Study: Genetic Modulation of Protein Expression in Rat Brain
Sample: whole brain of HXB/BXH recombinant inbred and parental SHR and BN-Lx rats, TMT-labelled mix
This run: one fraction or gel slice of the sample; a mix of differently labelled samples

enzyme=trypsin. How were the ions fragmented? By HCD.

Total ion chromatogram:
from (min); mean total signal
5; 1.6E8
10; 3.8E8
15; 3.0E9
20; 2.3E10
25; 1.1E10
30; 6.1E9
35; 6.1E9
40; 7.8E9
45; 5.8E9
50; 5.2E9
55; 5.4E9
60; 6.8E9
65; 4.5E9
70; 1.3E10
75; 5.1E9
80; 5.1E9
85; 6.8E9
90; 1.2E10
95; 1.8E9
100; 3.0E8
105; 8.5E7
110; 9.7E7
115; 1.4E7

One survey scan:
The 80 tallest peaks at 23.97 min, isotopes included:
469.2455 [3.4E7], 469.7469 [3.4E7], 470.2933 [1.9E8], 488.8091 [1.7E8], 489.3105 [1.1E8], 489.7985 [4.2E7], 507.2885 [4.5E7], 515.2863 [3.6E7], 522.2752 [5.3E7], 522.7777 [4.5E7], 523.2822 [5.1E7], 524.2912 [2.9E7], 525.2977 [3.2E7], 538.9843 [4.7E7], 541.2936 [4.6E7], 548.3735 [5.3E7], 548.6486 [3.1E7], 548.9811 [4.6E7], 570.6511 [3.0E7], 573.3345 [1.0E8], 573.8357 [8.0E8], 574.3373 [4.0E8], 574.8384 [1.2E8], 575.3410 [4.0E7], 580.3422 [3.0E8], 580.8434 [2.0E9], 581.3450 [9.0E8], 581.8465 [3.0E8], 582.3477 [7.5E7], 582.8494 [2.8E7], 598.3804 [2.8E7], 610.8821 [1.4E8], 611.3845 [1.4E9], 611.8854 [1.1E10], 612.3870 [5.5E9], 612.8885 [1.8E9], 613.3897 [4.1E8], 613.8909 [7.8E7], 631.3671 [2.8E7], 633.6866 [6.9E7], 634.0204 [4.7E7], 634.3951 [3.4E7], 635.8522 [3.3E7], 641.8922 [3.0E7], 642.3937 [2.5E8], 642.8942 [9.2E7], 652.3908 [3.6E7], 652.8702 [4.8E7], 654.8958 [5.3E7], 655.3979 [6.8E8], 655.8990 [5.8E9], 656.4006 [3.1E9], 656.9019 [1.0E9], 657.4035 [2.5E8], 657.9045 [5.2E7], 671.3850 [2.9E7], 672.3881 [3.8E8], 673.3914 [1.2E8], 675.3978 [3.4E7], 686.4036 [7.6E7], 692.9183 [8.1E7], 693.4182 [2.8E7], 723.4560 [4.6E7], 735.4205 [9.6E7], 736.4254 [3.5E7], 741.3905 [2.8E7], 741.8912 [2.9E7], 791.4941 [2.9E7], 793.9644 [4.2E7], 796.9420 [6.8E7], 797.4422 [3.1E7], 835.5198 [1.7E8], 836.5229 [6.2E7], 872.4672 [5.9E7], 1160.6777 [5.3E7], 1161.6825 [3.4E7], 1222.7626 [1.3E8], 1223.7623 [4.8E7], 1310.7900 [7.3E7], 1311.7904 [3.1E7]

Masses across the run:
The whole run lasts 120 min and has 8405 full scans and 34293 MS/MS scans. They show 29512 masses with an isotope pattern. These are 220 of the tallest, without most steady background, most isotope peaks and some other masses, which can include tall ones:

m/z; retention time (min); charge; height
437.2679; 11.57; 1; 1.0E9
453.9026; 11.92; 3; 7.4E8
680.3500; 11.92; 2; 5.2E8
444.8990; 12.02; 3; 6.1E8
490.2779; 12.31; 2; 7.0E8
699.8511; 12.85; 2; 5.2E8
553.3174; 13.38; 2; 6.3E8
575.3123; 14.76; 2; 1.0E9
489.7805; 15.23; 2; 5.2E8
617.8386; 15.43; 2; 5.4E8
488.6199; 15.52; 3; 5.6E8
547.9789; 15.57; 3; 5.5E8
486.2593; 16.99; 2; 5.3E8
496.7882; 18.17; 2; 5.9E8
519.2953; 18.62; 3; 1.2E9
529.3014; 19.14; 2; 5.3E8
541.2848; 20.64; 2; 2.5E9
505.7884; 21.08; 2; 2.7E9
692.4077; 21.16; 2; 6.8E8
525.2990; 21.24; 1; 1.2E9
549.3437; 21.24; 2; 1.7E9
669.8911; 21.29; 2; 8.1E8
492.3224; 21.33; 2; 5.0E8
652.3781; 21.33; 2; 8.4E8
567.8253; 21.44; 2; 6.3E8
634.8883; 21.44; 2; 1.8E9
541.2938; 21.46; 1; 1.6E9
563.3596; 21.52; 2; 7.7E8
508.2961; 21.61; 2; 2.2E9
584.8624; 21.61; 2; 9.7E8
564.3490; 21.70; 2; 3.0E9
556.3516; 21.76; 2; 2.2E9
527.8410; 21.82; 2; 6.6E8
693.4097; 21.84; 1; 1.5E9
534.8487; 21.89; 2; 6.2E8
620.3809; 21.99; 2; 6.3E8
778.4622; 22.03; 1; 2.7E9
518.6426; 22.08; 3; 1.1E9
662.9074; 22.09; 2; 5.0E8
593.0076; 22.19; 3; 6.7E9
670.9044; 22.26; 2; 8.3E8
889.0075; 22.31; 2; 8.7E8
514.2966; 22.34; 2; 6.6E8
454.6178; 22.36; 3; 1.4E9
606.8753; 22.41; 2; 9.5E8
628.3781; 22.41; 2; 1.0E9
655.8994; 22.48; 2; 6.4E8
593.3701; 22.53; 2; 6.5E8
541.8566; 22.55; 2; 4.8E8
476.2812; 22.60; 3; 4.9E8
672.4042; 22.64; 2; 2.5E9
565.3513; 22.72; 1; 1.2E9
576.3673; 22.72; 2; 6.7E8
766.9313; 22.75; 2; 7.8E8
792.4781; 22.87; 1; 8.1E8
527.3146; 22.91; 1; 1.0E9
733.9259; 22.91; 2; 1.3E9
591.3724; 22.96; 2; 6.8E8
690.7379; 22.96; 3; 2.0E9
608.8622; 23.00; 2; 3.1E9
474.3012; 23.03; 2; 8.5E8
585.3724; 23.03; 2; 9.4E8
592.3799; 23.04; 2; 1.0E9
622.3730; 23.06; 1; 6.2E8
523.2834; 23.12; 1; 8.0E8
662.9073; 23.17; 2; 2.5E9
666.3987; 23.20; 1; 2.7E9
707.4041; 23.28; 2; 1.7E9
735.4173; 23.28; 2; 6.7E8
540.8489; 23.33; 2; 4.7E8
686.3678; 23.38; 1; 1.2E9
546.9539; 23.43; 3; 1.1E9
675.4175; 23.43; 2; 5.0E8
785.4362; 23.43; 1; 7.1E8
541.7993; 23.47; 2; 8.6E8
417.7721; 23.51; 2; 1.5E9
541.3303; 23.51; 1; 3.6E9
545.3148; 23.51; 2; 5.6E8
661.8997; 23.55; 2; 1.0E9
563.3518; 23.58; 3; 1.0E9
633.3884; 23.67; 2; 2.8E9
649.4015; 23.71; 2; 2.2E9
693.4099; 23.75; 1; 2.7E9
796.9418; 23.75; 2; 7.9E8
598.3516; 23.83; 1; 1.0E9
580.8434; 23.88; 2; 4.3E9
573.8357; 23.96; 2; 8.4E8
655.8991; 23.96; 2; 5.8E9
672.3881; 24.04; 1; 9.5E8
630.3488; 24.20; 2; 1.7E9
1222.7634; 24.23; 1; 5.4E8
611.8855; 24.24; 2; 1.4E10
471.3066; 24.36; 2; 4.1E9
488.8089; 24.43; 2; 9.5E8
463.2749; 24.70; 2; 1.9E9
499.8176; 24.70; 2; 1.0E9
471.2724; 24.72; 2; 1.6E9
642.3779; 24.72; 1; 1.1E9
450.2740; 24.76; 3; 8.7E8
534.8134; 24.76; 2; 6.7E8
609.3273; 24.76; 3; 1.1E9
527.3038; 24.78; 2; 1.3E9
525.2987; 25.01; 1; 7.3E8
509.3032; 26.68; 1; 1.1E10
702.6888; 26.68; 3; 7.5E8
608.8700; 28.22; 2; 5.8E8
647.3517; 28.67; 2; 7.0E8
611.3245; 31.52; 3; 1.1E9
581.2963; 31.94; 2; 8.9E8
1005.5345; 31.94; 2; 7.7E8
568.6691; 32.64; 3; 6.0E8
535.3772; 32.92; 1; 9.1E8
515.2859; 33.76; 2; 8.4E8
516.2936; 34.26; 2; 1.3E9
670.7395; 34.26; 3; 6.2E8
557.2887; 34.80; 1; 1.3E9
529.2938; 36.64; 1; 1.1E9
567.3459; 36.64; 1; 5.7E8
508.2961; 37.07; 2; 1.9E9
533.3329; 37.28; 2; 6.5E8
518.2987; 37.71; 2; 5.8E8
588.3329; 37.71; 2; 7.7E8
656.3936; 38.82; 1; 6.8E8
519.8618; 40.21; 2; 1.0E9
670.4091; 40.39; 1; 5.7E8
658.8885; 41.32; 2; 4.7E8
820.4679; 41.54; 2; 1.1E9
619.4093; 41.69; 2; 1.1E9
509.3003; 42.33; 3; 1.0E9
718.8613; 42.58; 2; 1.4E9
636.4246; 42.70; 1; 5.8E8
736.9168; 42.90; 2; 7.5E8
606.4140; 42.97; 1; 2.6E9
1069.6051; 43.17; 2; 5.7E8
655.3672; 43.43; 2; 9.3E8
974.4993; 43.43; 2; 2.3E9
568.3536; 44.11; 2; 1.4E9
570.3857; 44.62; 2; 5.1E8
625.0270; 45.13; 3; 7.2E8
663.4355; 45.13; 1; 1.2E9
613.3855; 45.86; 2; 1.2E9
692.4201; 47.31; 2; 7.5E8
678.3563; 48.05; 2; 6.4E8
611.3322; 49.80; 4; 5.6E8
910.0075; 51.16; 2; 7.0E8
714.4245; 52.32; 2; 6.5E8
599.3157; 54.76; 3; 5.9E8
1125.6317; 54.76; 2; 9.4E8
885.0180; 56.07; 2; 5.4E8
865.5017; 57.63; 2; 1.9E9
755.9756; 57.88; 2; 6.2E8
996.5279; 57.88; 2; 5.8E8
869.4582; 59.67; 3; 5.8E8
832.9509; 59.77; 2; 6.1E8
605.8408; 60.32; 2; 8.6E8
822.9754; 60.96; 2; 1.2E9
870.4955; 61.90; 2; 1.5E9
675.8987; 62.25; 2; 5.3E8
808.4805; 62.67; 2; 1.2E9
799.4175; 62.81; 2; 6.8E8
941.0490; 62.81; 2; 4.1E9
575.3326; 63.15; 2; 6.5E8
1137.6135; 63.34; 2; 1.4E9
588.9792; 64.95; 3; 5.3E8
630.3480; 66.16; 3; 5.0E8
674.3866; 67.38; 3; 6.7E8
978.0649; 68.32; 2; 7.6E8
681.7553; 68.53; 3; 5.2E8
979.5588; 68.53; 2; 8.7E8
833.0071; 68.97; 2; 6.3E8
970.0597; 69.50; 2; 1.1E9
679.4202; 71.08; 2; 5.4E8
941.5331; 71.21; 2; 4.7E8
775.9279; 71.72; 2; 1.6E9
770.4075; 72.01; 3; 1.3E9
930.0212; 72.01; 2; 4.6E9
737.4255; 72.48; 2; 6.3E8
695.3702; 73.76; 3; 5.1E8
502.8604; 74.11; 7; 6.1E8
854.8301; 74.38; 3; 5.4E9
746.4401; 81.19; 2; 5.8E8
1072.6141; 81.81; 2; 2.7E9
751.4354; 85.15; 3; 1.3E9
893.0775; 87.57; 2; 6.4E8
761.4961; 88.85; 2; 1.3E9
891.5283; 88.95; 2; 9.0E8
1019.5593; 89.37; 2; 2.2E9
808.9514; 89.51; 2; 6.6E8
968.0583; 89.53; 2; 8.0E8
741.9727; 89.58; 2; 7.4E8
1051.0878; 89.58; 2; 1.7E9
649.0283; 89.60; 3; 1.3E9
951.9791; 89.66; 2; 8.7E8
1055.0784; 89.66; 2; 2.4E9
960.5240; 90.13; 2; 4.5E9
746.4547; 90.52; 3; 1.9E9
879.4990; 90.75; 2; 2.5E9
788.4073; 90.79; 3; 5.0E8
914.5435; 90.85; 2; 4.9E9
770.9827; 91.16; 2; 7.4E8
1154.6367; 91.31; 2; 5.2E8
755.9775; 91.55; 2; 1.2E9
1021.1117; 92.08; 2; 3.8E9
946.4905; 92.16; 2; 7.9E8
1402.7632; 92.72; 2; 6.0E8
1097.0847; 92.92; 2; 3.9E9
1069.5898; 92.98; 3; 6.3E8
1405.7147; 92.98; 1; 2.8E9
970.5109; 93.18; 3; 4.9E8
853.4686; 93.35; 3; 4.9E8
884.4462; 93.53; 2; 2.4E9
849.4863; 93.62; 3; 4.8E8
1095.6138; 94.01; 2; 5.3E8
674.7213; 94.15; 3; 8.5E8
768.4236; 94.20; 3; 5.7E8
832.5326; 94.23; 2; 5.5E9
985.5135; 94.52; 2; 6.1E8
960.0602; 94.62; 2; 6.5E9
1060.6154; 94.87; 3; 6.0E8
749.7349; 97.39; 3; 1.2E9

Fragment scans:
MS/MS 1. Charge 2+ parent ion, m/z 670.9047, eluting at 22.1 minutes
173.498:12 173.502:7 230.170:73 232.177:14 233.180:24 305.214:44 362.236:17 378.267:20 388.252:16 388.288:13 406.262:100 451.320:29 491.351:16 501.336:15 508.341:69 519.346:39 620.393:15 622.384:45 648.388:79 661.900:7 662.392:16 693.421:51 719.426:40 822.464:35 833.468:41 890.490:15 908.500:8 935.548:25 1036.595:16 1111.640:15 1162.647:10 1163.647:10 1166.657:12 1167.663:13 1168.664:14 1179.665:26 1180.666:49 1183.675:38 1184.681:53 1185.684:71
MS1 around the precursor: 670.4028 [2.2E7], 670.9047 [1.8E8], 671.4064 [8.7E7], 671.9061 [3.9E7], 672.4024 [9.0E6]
Peak assignments: {"y1 +K(+304.21)": 451.320, "y2 +G": 508.341, "y3 +N": 622.384, "y4 +A": 693.421, "y5 +E": 822.464, "y6 +I": 935.548, "b1 +(+304.21)-T": 406.262, "b2 +I": 519.346, "b3 +E": 648.388, "b4 +A": 719.426, "b5 +N": 833.468, "b6 +G": 890.490, "b2-H2O": 501.336, "a1": 378.267, "a2": 491.351, "a3": 620.393, "prec-H2O(2+)": 661.900, "prec-NH3(2+)": 662.392, "whole tag": 305.214}
Sequences that fit:
  (+304.21)-TIEANGK(+304.21) (confidence 0.99)

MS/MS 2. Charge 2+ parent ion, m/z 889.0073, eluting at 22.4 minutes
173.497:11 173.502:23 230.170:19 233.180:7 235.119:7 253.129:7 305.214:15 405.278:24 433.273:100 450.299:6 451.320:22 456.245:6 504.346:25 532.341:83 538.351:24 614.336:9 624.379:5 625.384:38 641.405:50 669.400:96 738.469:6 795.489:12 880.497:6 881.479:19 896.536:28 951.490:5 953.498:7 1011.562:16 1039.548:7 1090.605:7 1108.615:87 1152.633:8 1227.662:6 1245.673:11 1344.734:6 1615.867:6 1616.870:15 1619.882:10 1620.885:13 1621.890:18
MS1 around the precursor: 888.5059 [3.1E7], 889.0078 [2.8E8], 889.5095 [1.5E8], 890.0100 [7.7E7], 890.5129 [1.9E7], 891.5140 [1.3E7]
Peak assignments: {"y1 +K(+304.21)": 451.320, "y2 +S": 538.351, "y3 +S": 625.384, "y4 +I": 738.469, "y5 +G": 795.489, "y6 +T": 896.536, "y7 +D": 1011.562, "y8 +P": 1108.615, "y9 +H": 1245.673, "y10 +V": 1344.734, "b1 +(+304.21)-Q": 433.273, "b2 +V": 532.341, "b3 +H": 669.400, "b5 +PD": 881.479, "b7 +TG": 1039.548, "b8 +I": 1152.633, "y8-H2O": 1090.605, "y9-H2O": 1227.662, "y9-H2O(2+)": 614.336, "a1": 405.278, "a2": 504.346, "a3": 641.405, "prec-NH3(2+)": 880.497, "int. HP": 235.119, "whole tag": 305.214}
Sequences that fit:
  (+304.21)-QVHPDTGISSK(+304.21) (confidence 0.99)

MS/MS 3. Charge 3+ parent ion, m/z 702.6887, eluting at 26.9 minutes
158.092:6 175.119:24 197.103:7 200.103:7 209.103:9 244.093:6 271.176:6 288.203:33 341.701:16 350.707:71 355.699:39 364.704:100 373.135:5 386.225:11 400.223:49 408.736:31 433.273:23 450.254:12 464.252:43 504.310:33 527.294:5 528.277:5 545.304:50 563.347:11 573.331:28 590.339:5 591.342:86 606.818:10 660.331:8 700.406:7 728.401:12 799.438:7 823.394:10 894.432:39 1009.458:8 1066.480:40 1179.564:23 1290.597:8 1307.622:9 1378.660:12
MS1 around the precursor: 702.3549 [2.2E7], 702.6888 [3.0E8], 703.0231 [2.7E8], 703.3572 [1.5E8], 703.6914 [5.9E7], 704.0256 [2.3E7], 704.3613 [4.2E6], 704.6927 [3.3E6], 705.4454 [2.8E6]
Peak assignments: {"y1 +R": 175.119, "y2 +I": 288.203, "y4 +QE": 545.304, "y5 +D": 660.331, "y6 +Y": 823.394, "y7 +A": 894.432, "y8 +D": 1009.458, "y9 +G": 1066.480, "y10 +L": 1179.564, "y11 +Q": 1307.622, "y12 +A": 1378.660, "b1 +(+304.21)-Q": 433.273, "b2 +A": 504.310, "b3 +S": 591.342, "b4 +H": 728.401, "b4(2+)": 364.704, "b5 +A": 799.438, "b5(2+)": 400.223, "b6(2+) +Q": 464.252, "b9(2+) +LGD": 606.818, "y1-NH3": 158.092, "y2-NH3": 271.176, "y4-H2O": 527.294, "y4-NH3": 528.277, "y11-NH3": 1290.597, "b3-H2O": 573.331, "b4-H2O(2+)": 355.699, "a3": 563.347, "a4": 700.406, "int. AQ": 200.103, "int. HA": 209.103, "int. DQ": 244.093, "int. DQE": 373.135}
Sequences that fit:
  (+304.21)-QASHAQLGDAYDQEIR (confidence 0.99)

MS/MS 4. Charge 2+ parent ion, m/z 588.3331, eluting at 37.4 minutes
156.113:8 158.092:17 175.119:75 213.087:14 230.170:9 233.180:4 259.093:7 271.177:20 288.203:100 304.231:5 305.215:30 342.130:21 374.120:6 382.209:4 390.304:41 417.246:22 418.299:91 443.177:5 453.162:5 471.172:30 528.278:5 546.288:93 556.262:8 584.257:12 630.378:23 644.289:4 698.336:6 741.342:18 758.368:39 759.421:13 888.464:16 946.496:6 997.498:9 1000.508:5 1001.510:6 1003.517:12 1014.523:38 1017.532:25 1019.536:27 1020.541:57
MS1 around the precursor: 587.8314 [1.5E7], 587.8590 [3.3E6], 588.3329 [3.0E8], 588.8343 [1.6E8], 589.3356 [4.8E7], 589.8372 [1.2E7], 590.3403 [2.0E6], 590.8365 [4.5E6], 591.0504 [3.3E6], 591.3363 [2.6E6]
Peak assignments: {"y1 +R": 175.119, "y2 +L": 288.203, "y3 +E": 417.246, "y4 +E": 546.288, "y6 +PD": 758.368, "b1 +(+304.21)-I": 418.299, "b3 +PD": 630.378, "b4 +E": 759.421, "b5 +E": 888.464, "y1-NH3": 158.092, "y2-NH3": 271.177, "y4-H2O": 528.278, "y5-NH3": 644.289, "y6-NH3": 741.342, "a1": 390.304, "int. PD": 213.087, "int. EE": 259.093, "int. PDE": 342.130, "int. DEE": 374.120, "int. PDEE": 471.172, "int. PDEEL": 584.257, "whole tag": 305.215}
Sequences that fit:
  (+304.21)-IPDEELR (confidence 0.98)

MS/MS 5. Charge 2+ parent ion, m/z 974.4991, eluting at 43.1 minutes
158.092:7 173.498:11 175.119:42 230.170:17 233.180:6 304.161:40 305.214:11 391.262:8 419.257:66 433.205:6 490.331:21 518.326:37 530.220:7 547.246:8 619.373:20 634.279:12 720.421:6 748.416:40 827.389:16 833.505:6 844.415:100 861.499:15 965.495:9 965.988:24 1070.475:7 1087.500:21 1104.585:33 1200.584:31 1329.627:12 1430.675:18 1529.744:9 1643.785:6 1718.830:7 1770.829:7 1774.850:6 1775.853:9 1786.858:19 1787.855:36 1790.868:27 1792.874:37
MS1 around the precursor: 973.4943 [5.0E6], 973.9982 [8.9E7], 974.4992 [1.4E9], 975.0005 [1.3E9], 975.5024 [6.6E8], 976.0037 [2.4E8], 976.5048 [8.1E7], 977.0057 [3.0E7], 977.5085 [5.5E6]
Peak assignments: {"y1 +R": 175.119, "y2 +E": 304.161, "y3 +E": 433.205, "y4 +N": 547.246, "y5 +S": 634.279, "y7 +PL": 844.415, "y9 +NE": 1087.500, "y10 +L": 1200.584, "y11 +E": 1329.627, "y12 +T": 1430.675, "y13 +V": 1529.744, "b1 +(+304.21)-N": 419.257, "b2 +V": 518.326, "b3 +T": 619.373, "b4 +E": 748.416, "b5 +L": 861.499, "b7 +NE": 1104.585, "y1-NH3": 158.092, "y4-NH3": 530.220, "y7-NH3": 827.389, "y9-NH3": 1070.475, "a1": 391.262, "a2": 490.331, "a4": 720.421, "a5": 833.505, "prec-H2O(2+)": 965.495, "prec-NH3(2+)": 965.988, "whole tag": 305.214}
Sequences that fit:
  (+304.21)-NVTELNEPLSNEER (confidence 0.99)

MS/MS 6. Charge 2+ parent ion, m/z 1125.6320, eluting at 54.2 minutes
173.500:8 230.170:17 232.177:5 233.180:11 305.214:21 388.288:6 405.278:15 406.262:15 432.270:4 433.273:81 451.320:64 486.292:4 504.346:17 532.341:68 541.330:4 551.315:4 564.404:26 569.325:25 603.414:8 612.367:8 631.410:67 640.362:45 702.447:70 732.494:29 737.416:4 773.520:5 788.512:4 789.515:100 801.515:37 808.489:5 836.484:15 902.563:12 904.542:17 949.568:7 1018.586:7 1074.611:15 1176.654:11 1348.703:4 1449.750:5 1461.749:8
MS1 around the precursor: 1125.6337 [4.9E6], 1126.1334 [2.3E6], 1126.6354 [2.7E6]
Peak assignments: {"y1 +K(+304.21)": 451.320, "y2 +L": 564.404, "y4 +PA": 732.494, "y5 +G": 789.515, "y6 +D": 904.542, "y7 +N": 1018.586, "y9 +GT": 1176.654, "y11 +GD": 1348.703, "y12 +T": 1449.750, "b1 +(+304.21)-Q": 433.273, "b2 +V": 532.341, "b3 +V": 631.410, "b4 +A": 702.447, "b5 +V": 801.515, "b6 +T": 902.563, "b8 +GD": 1074.611, "b12": 1461.749, "y8-H2O(2+)": 551.315, "a1": 405.278, "a2": 504.346, "a3": 603.414, "a5": 773.520, "whole tag": 305.214}
Sequences that fit:
  (+304.21)-QVVAVTGDGTNDGPALK(+304.21) (confidence 0.99)

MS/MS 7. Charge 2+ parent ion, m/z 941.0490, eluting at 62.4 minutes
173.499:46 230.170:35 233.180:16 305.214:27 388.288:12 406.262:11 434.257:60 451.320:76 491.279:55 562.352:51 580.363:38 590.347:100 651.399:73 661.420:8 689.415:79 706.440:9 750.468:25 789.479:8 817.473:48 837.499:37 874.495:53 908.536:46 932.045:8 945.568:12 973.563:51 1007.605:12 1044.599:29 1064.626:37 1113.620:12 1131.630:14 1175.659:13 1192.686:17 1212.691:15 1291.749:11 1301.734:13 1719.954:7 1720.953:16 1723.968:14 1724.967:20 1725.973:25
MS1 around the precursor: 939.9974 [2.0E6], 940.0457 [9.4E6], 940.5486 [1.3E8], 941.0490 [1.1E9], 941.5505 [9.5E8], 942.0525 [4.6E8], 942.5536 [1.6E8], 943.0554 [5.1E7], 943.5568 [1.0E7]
Peak assignments: {"y1 +K(+304.21)": 451.320, "y2 +E": 580.363, "y3 +A": 651.399, "y4 +V": 750.468, "y5 +S": 837.499, "y6 +A": 908.536, "y7 +V": 1007.605, "y8 +G": 1064.626, "y9 +Q": 1192.686, "y10 +V": 1291.749, "b1 +(+304.21)-E": 434.257, "b2 +G": 491.279, "b3 +V": 590.347, "b4 +V": 689.415, "b5 +Q": 817.473, "b6 +G": 874.495, "b7 +V": 973.563, "b8 +A": 1044.599, "b9 +S": 1131.630, "b11 +VA": 1301.734, "y9-NH3": 1175.659, "b9-H2O": 1113.620, "b10-H2O": 1212.691, "a1": 406.262, "a3": 562.352, "a4": 661.420, "a5": 789.479, "a7": 945.568, "prec-H2O(2+)": 932.045, "whole tag": 305.214}
Sequences that fit:
  (+304.21)-EGVVQGVASVAEK(+304.21) (confidence 0.99)

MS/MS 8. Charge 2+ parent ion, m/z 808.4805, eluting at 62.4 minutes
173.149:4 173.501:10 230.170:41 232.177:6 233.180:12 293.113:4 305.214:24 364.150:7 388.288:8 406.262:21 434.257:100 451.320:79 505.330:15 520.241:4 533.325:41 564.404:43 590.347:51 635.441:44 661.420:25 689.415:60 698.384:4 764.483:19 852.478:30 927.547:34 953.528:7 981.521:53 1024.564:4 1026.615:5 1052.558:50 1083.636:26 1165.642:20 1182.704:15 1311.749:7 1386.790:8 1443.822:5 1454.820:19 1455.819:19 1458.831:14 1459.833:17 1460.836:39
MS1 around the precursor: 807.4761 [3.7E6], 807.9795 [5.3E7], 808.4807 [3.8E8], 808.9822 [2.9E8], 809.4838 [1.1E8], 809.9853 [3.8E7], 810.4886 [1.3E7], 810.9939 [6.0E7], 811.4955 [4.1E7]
Peak assignments: {"y1 +K(+304.21)": 451.320, "y2 +L": 564.404, "y3 +A": 635.441, "y4 +E": 764.483, "y5 +Y": 927.547, "y6 +V": 1026.615, "y7 +G": 1083.636, "y8 +V": 1182.704, "b1 +(+304.21)-E": 434.257, "b2 +V": 533.325, "b3 +G": 590.347, "b4 +V": 689.415, "b5 +Y": 852.478, "b6 +E": 981.521, "b7 +A": 1052.558, "b8 +L": 1165.642, "a1": 406.262, "a2": 505.330, "a4": 661.420, "a6": 953.528, "a7": 1024.564, "int. YE": 293.113, "int. YEA": 364.150, "whole tag": 305.214}
Sequences that fit:
  (+304.21)-EVGVYEALK(+304.21) (confidence 0.99)

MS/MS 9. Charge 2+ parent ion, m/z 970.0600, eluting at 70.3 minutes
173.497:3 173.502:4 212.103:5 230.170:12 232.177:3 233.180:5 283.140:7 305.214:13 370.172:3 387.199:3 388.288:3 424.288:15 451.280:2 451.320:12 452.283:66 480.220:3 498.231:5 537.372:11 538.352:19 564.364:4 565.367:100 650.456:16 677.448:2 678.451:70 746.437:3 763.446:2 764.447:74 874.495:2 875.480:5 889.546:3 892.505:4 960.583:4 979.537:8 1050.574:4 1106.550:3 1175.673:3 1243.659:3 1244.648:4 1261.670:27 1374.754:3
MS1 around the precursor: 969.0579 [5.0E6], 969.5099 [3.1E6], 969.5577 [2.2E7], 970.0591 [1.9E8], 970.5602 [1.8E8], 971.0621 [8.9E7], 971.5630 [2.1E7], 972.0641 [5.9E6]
Peak assignments: {"y1 +K(+304.21)": 451.320, "y2 +S": 538.352, "y4 +PE": 764.447, "y5 +Q": 892.505, "y6 +S": 979.537, "y7 +A": 1050.574, "y9 +PN": 1261.670, "y10 +I": 1374.754, "b1 +(+304.21)-F": 452.283, "b2 +L": 565.367, "b3 +I": 678.451, "b5 +PN": 889.546, "b6 +A": 960.583, "b8 +SQ": 1175.673, "y4-H2O": 746.437, "y5-H2O": 874.495, "y5-NH3": 875.480, "y9-H2O": 1243.659, "y9-NH3": 1244.648, "a1": 424.288, "a2": 537.372, "a3": 650.456, "int. PN": 212.103, "int. PNA": 283.140, "int. PNAS": 370.172, "int. PNASQ": 498.231, "whole tag": 305.214}
Sequences that fit:
  (+304.21)-FLIPNASQPESK(+304.21) (confidence 0.99)

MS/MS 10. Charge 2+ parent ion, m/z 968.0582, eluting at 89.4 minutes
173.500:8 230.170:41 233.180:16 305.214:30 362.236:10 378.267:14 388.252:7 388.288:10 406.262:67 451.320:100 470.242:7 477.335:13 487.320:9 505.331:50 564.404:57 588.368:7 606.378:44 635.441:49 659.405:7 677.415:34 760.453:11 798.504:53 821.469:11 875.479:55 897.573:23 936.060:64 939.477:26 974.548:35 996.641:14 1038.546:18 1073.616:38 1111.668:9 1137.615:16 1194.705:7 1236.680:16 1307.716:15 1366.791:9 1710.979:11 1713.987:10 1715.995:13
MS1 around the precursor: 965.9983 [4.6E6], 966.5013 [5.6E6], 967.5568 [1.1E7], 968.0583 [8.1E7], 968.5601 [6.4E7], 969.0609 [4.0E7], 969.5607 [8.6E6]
Peak assignments: {"y1 +K(+304.21)": 451.320, "y2 +L": 564.404, "y3 +A": 635.441, "y4 +Y": 798.504, "y5 +V": 897.573, "y6 +V": 996.641, "y7 +D": 1111.668, "b1 +(+304.21)-T": 406.262, "b2 +V": 505.331, "b3 +T": 606.378, "b4 +A": 677.415, "b6 +M(+15.99)D": 939.477, "b7 +V": 1038.546, "b8 +V": 1137.615, "y8-CH4SO": 1194.705, "y10-CH4SO": 1366.791, "b2-H2O": 487.320, "b3-H2O": 588.368, "b4-H2O": 659.405, "b5-CH4SO": 760.453, "b6-CH4SO": 875.479, "b7-CH4SO": 974.548, "b8-CH4SO": 1073.616, "b9-CH4SO": 1236.680, "b10-CH4SO": 1307.716, "a1": 378.267, "a2": 477.335, "prec-CH4SO(2+)": 936.060, "whole tag": 305.214}
Sequences that fit:
  (+304.21)-TVTAM(+15.99)DVVYALK(+304.21) (confidence 0.99)

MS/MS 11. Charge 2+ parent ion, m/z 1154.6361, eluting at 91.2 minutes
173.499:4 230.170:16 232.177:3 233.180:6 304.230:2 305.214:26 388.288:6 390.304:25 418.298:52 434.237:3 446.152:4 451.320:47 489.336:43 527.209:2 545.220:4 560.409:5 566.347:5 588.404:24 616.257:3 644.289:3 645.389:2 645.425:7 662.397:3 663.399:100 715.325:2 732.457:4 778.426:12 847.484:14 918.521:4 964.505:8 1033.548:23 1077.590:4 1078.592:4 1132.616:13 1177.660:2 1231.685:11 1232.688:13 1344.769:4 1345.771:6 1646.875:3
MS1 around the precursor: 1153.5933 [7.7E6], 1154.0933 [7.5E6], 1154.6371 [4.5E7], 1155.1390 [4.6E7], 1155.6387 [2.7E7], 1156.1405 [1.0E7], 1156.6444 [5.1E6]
Peak assignments: {"y1 +K(+304.21)": 451.320, "y2 +D": 566.347, "y3 +P": 663.399, "y4 +D": 778.426, "y5 +W": 964.505, "y6 +I": 1077.590, "b1 +(+304.21)-I": 418.298, "b2 +A": 489.336, "b3 +V": 588.404, "b4 +G": 645.425, "b5 +S": 732.457, "b6 +D": 847.484, "b7 +A": 918.521, "b8 +D": 1033.548, "b9 +V": 1132.616, "b10 +V": 1231.685, "b11 +I": 1344.769, "y3-H2O": 645.389, "a1": 390.304, "a3": 560.409, "whole tag": 305.214, "y6 M+1": 1078.592, "b10 M+1": 1232.688, "b11 M+1": 1345.771}
Sequences that fit:
  (+304.21)-IAVGSDADVVIWDPDK(+304.21) (confidence 0.99)

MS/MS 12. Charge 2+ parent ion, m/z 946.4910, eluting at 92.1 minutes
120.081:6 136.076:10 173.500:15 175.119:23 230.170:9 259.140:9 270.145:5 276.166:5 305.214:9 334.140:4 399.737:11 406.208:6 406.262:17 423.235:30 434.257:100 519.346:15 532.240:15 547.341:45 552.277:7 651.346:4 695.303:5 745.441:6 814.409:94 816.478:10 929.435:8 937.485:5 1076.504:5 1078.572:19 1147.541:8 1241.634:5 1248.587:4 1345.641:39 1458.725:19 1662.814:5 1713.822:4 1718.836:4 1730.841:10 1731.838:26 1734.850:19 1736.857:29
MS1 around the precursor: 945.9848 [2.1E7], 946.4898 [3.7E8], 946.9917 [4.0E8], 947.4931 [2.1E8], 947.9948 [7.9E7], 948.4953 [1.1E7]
Peak assignments: {"y1 +R": 175.119, "y2 +T": 276.166, "y3 +F": 423.235, "y4 +E": 552.277, "y5 +V": 651.346, "y6 +Y": 814.409, "y7 +D": 929.435, "y8 +F": 1076.504, "y9 +A": 1147.541, "y10 +T": 1248.587, "y11 +P": 1345.641, "y12 +L": 1458.725, "b1 +(+304.21)-E": 434.257, "b2 +L": 547.341, "b4 +PT": 745.441, "b5 +A": 816.478, "b7 +FD": 1078.572, "b8 +Y": 1241.634, "y2-NH3": 259.140, "y3-NH3": 406.208, "a1": 406.262, "a2": 519.346, "prec-H2O(2+)": 937.485, "int. PTA": 270.145, "int. AFD": 334.140, "int. PTAFD": 532.240, "int. PTAFDY": 695.303, "Imm-F": 120.081, "Imm-Y": 136.076, "whole tag": 305.214}
Sequences that fit:
  (+304.21)-ELPTAFDYVEFTR (confidence 0.99)

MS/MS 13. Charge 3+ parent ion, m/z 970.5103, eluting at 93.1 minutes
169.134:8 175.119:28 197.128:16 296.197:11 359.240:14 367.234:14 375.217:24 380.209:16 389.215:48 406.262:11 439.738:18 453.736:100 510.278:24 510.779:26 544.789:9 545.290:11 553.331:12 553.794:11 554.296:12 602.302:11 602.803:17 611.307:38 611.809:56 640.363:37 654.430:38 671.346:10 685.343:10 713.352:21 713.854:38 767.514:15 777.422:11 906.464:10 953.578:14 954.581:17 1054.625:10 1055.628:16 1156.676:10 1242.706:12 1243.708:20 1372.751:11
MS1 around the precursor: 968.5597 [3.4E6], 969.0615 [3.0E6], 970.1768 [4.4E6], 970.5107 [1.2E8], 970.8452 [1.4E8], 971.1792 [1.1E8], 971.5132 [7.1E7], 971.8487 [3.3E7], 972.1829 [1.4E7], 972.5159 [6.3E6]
Peak assignments: {"y1 +R": 175.119, "y3 +AI": 359.240, "y6 +PVV": 654.430, "y7 +I": 767.514, "y9 +GE": 953.578, "y10 +T": 1054.625, "y12 +ST": 1242.706, "b1 +(+304.21)-T": 406.262, "b2 +F": 553.331, "b3 +S": 640.363, "b4 +H": 777.422, "b4(2+)": 389.215, "b5 +E": 906.464, "b5(2+)": 453.736, "b6(2+) +L": 510.278, "b7(2+) +S": 553.794, "b8(2+) +D": 611.307, "b10(2+) +FG": 713.352, "b4-H2O(2+)": 380.209, "b7-H2O(2+)": 544.789, "b8-H2O(2+)": 602.302, "int. PV-CO": 169.134, "int. PV": 197.128, "int. PVV": 296.197, "int. PVVA": 367.234, "b6(2+) M+1": 510.779, "b7-H2O(2+) M+1": 545.290, "b7(2+) M+1": 554.296, "b8(2+) M+1": 611.809, "y9 M+1": 954.581}
Sequences that fit:
  (+304.21)-TFSHELSDFGLESTTGEIPVVAIR (confidence 0.99)

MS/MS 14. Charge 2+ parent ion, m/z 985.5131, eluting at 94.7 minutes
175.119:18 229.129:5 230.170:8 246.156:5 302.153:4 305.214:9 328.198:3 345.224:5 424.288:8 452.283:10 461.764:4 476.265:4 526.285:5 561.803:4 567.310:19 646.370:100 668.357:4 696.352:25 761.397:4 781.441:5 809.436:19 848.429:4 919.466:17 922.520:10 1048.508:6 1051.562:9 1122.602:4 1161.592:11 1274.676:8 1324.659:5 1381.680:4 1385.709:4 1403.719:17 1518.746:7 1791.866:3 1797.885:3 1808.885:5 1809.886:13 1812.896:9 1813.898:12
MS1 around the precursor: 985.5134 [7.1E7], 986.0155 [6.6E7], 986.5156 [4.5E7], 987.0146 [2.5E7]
Peak assignments: {"y1 +R": 175.119, "y2 +A": 246.156, "y3 +V": 345.224, "y4 +M": 476.265, "y6 +GI": 646.370, "y7 +D": 761.397, "y8 +S": 848.429, "y9 +A": 919.466, "y10 +E": 1048.508, "y11 +L": 1161.592, "y12 +I": 1274.676, "y13 +E": 1403.719, "y14 +D": 1518.746, "b1 +(+304.21)-F": 452.283, "b2 +D": 567.310, "b3 +E": 696.352, "b4 +I": 809.436, "b5 +L": 922.520, "b6 +E": 1051.562, "b7 +A": 1122.602, "b9 +SD": 1324.659, "b10 +G": 1381.680, "y2-NH3": 229.129, "y3-NH3": 328.198, "y13-H2O": 1385.709, "a1": 424.288, "a3": 668.357, "a4": 781.441, "int. GIM": 302.153, "whole tag": 305.214}
Sequences that fit:
  (+304.21)-FDEILEASDGIMVAR (confidence 0.99)

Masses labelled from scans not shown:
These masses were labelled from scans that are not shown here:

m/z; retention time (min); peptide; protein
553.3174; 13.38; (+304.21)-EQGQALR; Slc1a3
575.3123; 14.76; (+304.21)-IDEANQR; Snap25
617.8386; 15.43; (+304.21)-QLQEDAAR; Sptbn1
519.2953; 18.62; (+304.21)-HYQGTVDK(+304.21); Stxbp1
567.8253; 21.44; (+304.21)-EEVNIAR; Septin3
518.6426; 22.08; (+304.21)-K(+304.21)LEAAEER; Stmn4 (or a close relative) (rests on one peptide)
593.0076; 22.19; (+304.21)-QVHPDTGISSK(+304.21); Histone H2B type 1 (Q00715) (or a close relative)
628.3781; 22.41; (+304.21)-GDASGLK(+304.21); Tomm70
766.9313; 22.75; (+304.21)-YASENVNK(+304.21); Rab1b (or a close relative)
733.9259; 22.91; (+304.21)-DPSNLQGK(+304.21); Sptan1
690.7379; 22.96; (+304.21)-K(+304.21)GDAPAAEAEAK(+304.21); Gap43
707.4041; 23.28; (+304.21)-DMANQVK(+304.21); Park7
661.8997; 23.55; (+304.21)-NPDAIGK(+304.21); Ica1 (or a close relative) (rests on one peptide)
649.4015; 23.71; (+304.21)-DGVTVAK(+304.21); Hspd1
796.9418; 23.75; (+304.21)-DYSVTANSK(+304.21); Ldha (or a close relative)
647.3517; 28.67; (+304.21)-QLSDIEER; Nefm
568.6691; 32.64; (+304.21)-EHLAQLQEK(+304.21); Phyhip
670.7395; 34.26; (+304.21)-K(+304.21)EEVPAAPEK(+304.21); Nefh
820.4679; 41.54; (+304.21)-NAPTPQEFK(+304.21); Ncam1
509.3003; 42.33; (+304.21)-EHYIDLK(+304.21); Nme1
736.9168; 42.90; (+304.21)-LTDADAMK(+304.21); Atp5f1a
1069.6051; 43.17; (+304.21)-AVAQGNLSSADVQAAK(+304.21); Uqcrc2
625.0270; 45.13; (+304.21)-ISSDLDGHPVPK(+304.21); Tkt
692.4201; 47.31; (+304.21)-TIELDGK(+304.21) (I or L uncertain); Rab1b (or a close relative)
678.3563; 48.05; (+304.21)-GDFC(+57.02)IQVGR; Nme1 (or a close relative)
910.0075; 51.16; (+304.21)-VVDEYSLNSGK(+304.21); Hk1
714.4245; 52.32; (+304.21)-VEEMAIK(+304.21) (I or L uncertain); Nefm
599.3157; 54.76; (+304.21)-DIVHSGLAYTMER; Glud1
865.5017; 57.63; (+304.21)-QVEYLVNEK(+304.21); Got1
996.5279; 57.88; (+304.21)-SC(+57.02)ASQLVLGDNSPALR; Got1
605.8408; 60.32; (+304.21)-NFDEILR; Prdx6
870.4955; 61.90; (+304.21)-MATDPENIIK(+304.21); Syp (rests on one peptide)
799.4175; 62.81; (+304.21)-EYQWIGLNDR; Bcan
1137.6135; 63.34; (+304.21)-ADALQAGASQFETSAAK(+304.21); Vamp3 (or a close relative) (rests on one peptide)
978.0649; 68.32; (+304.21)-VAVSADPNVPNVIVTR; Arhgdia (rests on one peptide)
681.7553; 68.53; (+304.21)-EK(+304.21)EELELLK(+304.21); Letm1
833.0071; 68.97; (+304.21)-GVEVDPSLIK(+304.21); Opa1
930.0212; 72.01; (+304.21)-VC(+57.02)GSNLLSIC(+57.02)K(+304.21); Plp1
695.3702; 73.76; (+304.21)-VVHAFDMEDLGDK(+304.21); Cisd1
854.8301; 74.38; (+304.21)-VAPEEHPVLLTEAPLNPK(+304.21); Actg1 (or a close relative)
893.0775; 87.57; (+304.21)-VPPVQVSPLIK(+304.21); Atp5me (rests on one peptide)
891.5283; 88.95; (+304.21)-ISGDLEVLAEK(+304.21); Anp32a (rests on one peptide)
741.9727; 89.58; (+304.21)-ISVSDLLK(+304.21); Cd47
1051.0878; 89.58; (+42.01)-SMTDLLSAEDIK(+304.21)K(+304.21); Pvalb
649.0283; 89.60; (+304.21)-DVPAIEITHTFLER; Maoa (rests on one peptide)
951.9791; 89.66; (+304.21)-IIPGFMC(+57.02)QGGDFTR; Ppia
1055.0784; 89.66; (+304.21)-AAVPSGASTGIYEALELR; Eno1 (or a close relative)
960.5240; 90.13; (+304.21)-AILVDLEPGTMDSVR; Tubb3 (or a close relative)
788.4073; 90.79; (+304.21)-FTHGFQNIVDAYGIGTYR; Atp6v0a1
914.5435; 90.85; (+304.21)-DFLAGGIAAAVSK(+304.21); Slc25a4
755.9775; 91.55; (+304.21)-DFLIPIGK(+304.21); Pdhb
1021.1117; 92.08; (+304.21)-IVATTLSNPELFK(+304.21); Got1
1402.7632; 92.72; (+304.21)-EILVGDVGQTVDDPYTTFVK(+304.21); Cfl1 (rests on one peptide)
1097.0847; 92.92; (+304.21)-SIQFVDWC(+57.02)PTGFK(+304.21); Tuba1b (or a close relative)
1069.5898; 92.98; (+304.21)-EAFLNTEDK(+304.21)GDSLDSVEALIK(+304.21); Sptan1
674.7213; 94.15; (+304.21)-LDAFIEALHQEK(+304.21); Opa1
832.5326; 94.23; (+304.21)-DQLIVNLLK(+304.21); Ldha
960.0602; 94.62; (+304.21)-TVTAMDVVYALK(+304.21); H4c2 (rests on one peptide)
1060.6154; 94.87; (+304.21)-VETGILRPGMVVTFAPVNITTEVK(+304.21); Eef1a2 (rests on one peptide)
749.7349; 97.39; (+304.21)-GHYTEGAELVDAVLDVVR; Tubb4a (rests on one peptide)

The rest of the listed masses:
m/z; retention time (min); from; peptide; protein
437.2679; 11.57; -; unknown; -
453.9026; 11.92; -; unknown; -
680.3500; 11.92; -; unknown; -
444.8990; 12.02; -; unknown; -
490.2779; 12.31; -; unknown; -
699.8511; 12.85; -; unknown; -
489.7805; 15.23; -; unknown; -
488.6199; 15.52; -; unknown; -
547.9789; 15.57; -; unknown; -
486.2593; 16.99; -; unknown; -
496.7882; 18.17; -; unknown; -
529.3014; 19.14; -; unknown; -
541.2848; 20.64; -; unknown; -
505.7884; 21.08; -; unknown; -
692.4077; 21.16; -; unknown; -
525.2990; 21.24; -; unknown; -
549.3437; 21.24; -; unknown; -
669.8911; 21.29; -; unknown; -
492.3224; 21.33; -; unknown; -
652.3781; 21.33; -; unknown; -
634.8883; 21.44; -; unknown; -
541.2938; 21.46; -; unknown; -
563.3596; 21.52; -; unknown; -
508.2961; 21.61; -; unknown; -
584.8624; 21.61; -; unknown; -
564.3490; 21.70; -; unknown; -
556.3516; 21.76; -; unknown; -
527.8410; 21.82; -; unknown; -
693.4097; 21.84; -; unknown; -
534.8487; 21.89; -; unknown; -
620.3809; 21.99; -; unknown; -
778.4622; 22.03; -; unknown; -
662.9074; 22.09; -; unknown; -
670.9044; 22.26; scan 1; (+304.21)-TIEANGK(+304.21); Dpysl3
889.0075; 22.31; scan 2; (+304.21)-QVHPDTGISSK(+304.21); Histone H2B type 1 (Q00715) (or a close relative)
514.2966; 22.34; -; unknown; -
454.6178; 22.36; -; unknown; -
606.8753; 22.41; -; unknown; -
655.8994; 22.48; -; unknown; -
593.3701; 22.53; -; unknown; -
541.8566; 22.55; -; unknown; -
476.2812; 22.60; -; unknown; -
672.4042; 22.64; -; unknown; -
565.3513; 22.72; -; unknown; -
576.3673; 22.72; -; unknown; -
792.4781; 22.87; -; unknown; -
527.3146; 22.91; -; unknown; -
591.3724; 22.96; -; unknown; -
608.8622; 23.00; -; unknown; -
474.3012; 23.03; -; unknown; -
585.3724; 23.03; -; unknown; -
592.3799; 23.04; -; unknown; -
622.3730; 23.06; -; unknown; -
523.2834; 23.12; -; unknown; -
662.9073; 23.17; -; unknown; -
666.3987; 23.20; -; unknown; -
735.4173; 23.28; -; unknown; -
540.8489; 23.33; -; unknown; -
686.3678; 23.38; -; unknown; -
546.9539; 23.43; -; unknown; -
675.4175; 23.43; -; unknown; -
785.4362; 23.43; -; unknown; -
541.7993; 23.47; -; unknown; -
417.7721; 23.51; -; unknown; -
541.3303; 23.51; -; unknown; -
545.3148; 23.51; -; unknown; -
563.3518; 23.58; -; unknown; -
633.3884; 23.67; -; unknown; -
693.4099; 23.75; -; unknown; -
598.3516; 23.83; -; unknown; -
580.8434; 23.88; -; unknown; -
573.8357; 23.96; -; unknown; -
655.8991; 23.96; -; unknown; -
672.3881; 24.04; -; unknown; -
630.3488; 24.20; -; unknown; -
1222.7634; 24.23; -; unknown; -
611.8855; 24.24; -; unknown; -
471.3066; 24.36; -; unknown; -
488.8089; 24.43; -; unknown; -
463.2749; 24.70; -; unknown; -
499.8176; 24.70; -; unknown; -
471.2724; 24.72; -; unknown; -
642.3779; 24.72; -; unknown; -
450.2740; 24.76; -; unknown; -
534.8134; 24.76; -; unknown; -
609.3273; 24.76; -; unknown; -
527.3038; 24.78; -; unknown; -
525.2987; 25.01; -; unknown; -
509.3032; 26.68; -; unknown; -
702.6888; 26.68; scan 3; (+304.21)-QASHAQLGDAYDQEIR; Nefm
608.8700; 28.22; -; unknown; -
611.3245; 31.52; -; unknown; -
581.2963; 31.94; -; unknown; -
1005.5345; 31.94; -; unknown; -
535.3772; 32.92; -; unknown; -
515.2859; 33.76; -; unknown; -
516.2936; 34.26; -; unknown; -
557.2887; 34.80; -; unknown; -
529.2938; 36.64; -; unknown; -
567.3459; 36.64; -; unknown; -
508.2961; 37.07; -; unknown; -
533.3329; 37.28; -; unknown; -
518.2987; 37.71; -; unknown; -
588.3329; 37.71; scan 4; (+304.21)-IPDEELR; Sh3gl2 (or a close relative)
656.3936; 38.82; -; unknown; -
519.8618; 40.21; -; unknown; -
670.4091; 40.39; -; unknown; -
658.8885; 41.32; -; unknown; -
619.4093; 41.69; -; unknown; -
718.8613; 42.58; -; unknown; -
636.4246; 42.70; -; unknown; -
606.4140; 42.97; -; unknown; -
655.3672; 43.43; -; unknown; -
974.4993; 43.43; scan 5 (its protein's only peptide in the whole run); (+304.21)-NVTELNEPLSNEER; Ywhag (rests on one peptide)
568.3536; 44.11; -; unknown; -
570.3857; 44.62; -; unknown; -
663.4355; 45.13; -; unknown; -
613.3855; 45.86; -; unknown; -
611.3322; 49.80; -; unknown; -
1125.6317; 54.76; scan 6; (+304.21)-QVVAVTGDGTNDGPALK(+304.21); Atp2b2 (or a close relative)
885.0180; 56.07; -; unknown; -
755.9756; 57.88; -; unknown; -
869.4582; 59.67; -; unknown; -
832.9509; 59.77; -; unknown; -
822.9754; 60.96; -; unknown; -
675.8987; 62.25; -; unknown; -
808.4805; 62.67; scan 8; (+304.21)-EVGVYEALK(+304.21); Mdh1
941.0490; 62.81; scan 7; (+304.21)-EGVVQGVASVAEK(+304.21); Sncb
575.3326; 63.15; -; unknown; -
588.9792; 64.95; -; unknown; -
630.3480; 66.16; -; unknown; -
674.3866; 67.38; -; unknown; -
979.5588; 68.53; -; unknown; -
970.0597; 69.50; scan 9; (+304.21)-FLIPNASQPESK(+304.21); Ywhaz
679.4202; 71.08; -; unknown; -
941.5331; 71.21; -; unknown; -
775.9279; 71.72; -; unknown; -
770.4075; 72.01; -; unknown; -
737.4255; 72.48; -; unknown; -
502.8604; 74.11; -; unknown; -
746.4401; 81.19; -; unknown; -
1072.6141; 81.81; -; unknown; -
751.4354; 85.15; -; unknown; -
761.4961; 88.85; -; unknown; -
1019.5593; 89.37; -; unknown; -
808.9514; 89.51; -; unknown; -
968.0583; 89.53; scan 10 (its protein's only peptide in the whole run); (+304.21)-TVTAM(+15.99)DVVYALK(+304.21); H4c2 (rests on one peptide)
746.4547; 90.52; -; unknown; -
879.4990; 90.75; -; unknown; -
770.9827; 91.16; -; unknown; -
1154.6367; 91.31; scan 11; (+304.21)-IAVGSDADVVIWDPDK(+304.21); Crmp1
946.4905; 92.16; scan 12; (+304.21)-ELPTAFDYVEFTR; Sptan1
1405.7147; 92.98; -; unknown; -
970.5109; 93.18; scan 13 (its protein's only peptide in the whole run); (+304.21)-TFSHELSDFGLESTTGEIPVVAIR; Pdia3 (rests on one peptide)
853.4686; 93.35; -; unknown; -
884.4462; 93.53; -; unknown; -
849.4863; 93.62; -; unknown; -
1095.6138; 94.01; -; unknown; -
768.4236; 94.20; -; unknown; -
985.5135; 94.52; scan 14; (+304.21)-FDEILEASDGIMVAR; Pkm

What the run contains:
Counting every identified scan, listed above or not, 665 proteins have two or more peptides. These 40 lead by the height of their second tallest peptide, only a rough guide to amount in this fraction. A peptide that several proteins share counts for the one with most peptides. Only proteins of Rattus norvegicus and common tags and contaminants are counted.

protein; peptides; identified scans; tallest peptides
Aspartate aminotransferase, cytoplasmic (Got1, P13221); 6; 30; 3.8E9 1.9E9 5.8E8
Malate dehydrogenase, cytoplasmic (Mdh1, O88989); 4; 17; 2.1E9 1.2E9 3.0E8
Spectrin alpha chain, non-erythrocytic 1 (Sptan1, P16086); 26; 95; 1.3E9 1.1E9 7.9E8
L-lactate dehydrogenase A chain (Ldha, P04642); 5; 37; 5.5E9 7.9E8 4.6E8
Ras-related protein Rab-1B (Rab1b, P10536); 3; 6; 7.8E8 7.5E8 3.9E7
Neurofilament medium polypeptide (Nefm, P12839); 5; 59; 7.5E8 7.0E8 6.5E8
Nucleoside diphosphate kinase A (Nme1, Q05982); 2; 11; 1.0E9 6.4E8
Dynamin-like GTPase OPA1, mitochondrial (Opa1, Q2TA68); 6; 21; 8.5E8 6.3E8 1.8E8
Tubulin alpha-1B chain (Tuba1b, Q6P9V9) (or a close relative); 12; 73; 3.9E9 4.3E8 3.9E8
Syntaxin-1B (Stx1b, P61265); 5; 28; 1.1E9 4.1E8 7.8E7
Sodium/potassium-transporting ATPase subunit alpha-1 (Atp1a1, P06685); 8; 78; 7.7E8 3.5E8 1.2E8
Spectrin beta chain (Sptbn1, A6JQC5); 14; 29; 5.4E8 3.5E8 1.7E8
Beta-synuclein (Sncb, Q63754); 2; 19; 4.1E9 3.3E8
Sodium/potassium-transporting ATPase subunit alpha-3 (Atp1a3, P06687); 7; 67; 3.4E8 3.1E8 1.5E8
Ubiquitin-like modifier-activating enzyme 1 (Uba1, Q5U300); 4; 19; 3.8E8 3.1E8 2.3E7
Heterogeneous nuclear ribonucleoprotein U (Hnrnpu, Q6IMY8); 2; 9; 3.1E8 2.7E8
Glutamate dehydrogenase 1, mitochondrial (Glud1, P10860); 3; 34; 5.9E8 2.6E8 3.8E7
Ubiquitin carboxyl-terminal hydrolase (Usp5, A6ILL7); 3; 7; 5.1E8 2.4E8 0
Microtubule-associated protein 1A (Map1a, P34926); 7; 28; 2.7E8 2.3E8 1.6E8
Transketolase (Tkt, P50137); 3; 17; 7.2E8 2.3E8 0
Aconitate hydratase, mitochondrial (Aco2, Q9ER34); 6; 16; 3.9E8 2.3E8 1.7E8
Cytoplasmic dynein 1 heavy chain 1 (Dync1h1, P38650); 11; 34; 2.0E8 2.0E8 6.3E7
Dihydropyrimidinase-related protein 3 (Dpysl3, Q62952); 6; 16; 8.3E8 2.0E8 3.0E7
Alpha-enolase (Eno1, P04764); 5; 15; 2.4E9 2.0E8 3.5E7
14-3-3 protein zeta/delta (Ywhaz, P63102); 3; 24; 1.1E9 1.9E8 1.0E7
Microtubule-associated protein 1B (Map1b, P15205); 9; 25; 2.5E8 1.8E8 9.0E7
Neural cell adhesion molecule 1 (Ncam1, P13596); 4; 13; 1.1E9 1.8E8 5.7E7
Contactin-1 (Cntn1, Q63198); 7; 21; 1.8E8 1.7E8 8.2E7
Brevican core protein (Bcan, P55068); 6; 21; 6.8E8 1.7E8 5.4E7
Syntaxin-binding protein 1 (Stxbp1, P61765); 7; 37; 1.2E9 1.6E8 3.7E7
AP-2 complex subunit alpha-2 (Ap2a2, P18484); 4; 20; 2.3E8 1.6E8 2.7E7
Microtubule-associated protein 2 (Map2, P15146); 5; 9; 4.5E8 1.5E8 1.7E7
Dihydropyrimidinase-related protein 1 (Crmp1, A0A8I6A2Y7); 2; 7; 5.2E8 1.5E8
Synaptopodin (Synpo, Q9Z327); 2; 5; 2.8E8 1.5E8
Glucose-6-phosphate isomerase (Gpi, Q6P6V0); 4; 13; 1.3E9 1.4E8 6.5E7
Synaptotagmin-2 (Syt2, P29101); 2; 8; 2.5E8 1.4E8
Excitatory amino acid transporter 2 (Slc1a2, P31596); 2; 7; 2.2E8 1.4E8
Pyruvate kinase PKM (Pkm, P11980); 4; 16; 6.1E8 1.3E8 4.0E6
N(G),N(G)-dimethylarginine dimethylaminohydrolase 1 (Ddah1, O08557); 2; 10; 2.0E8 1.3E8
Talin 2 (Tln2, D3ZA84); 4; 9; 1.4E8 1.3E8 6.7E7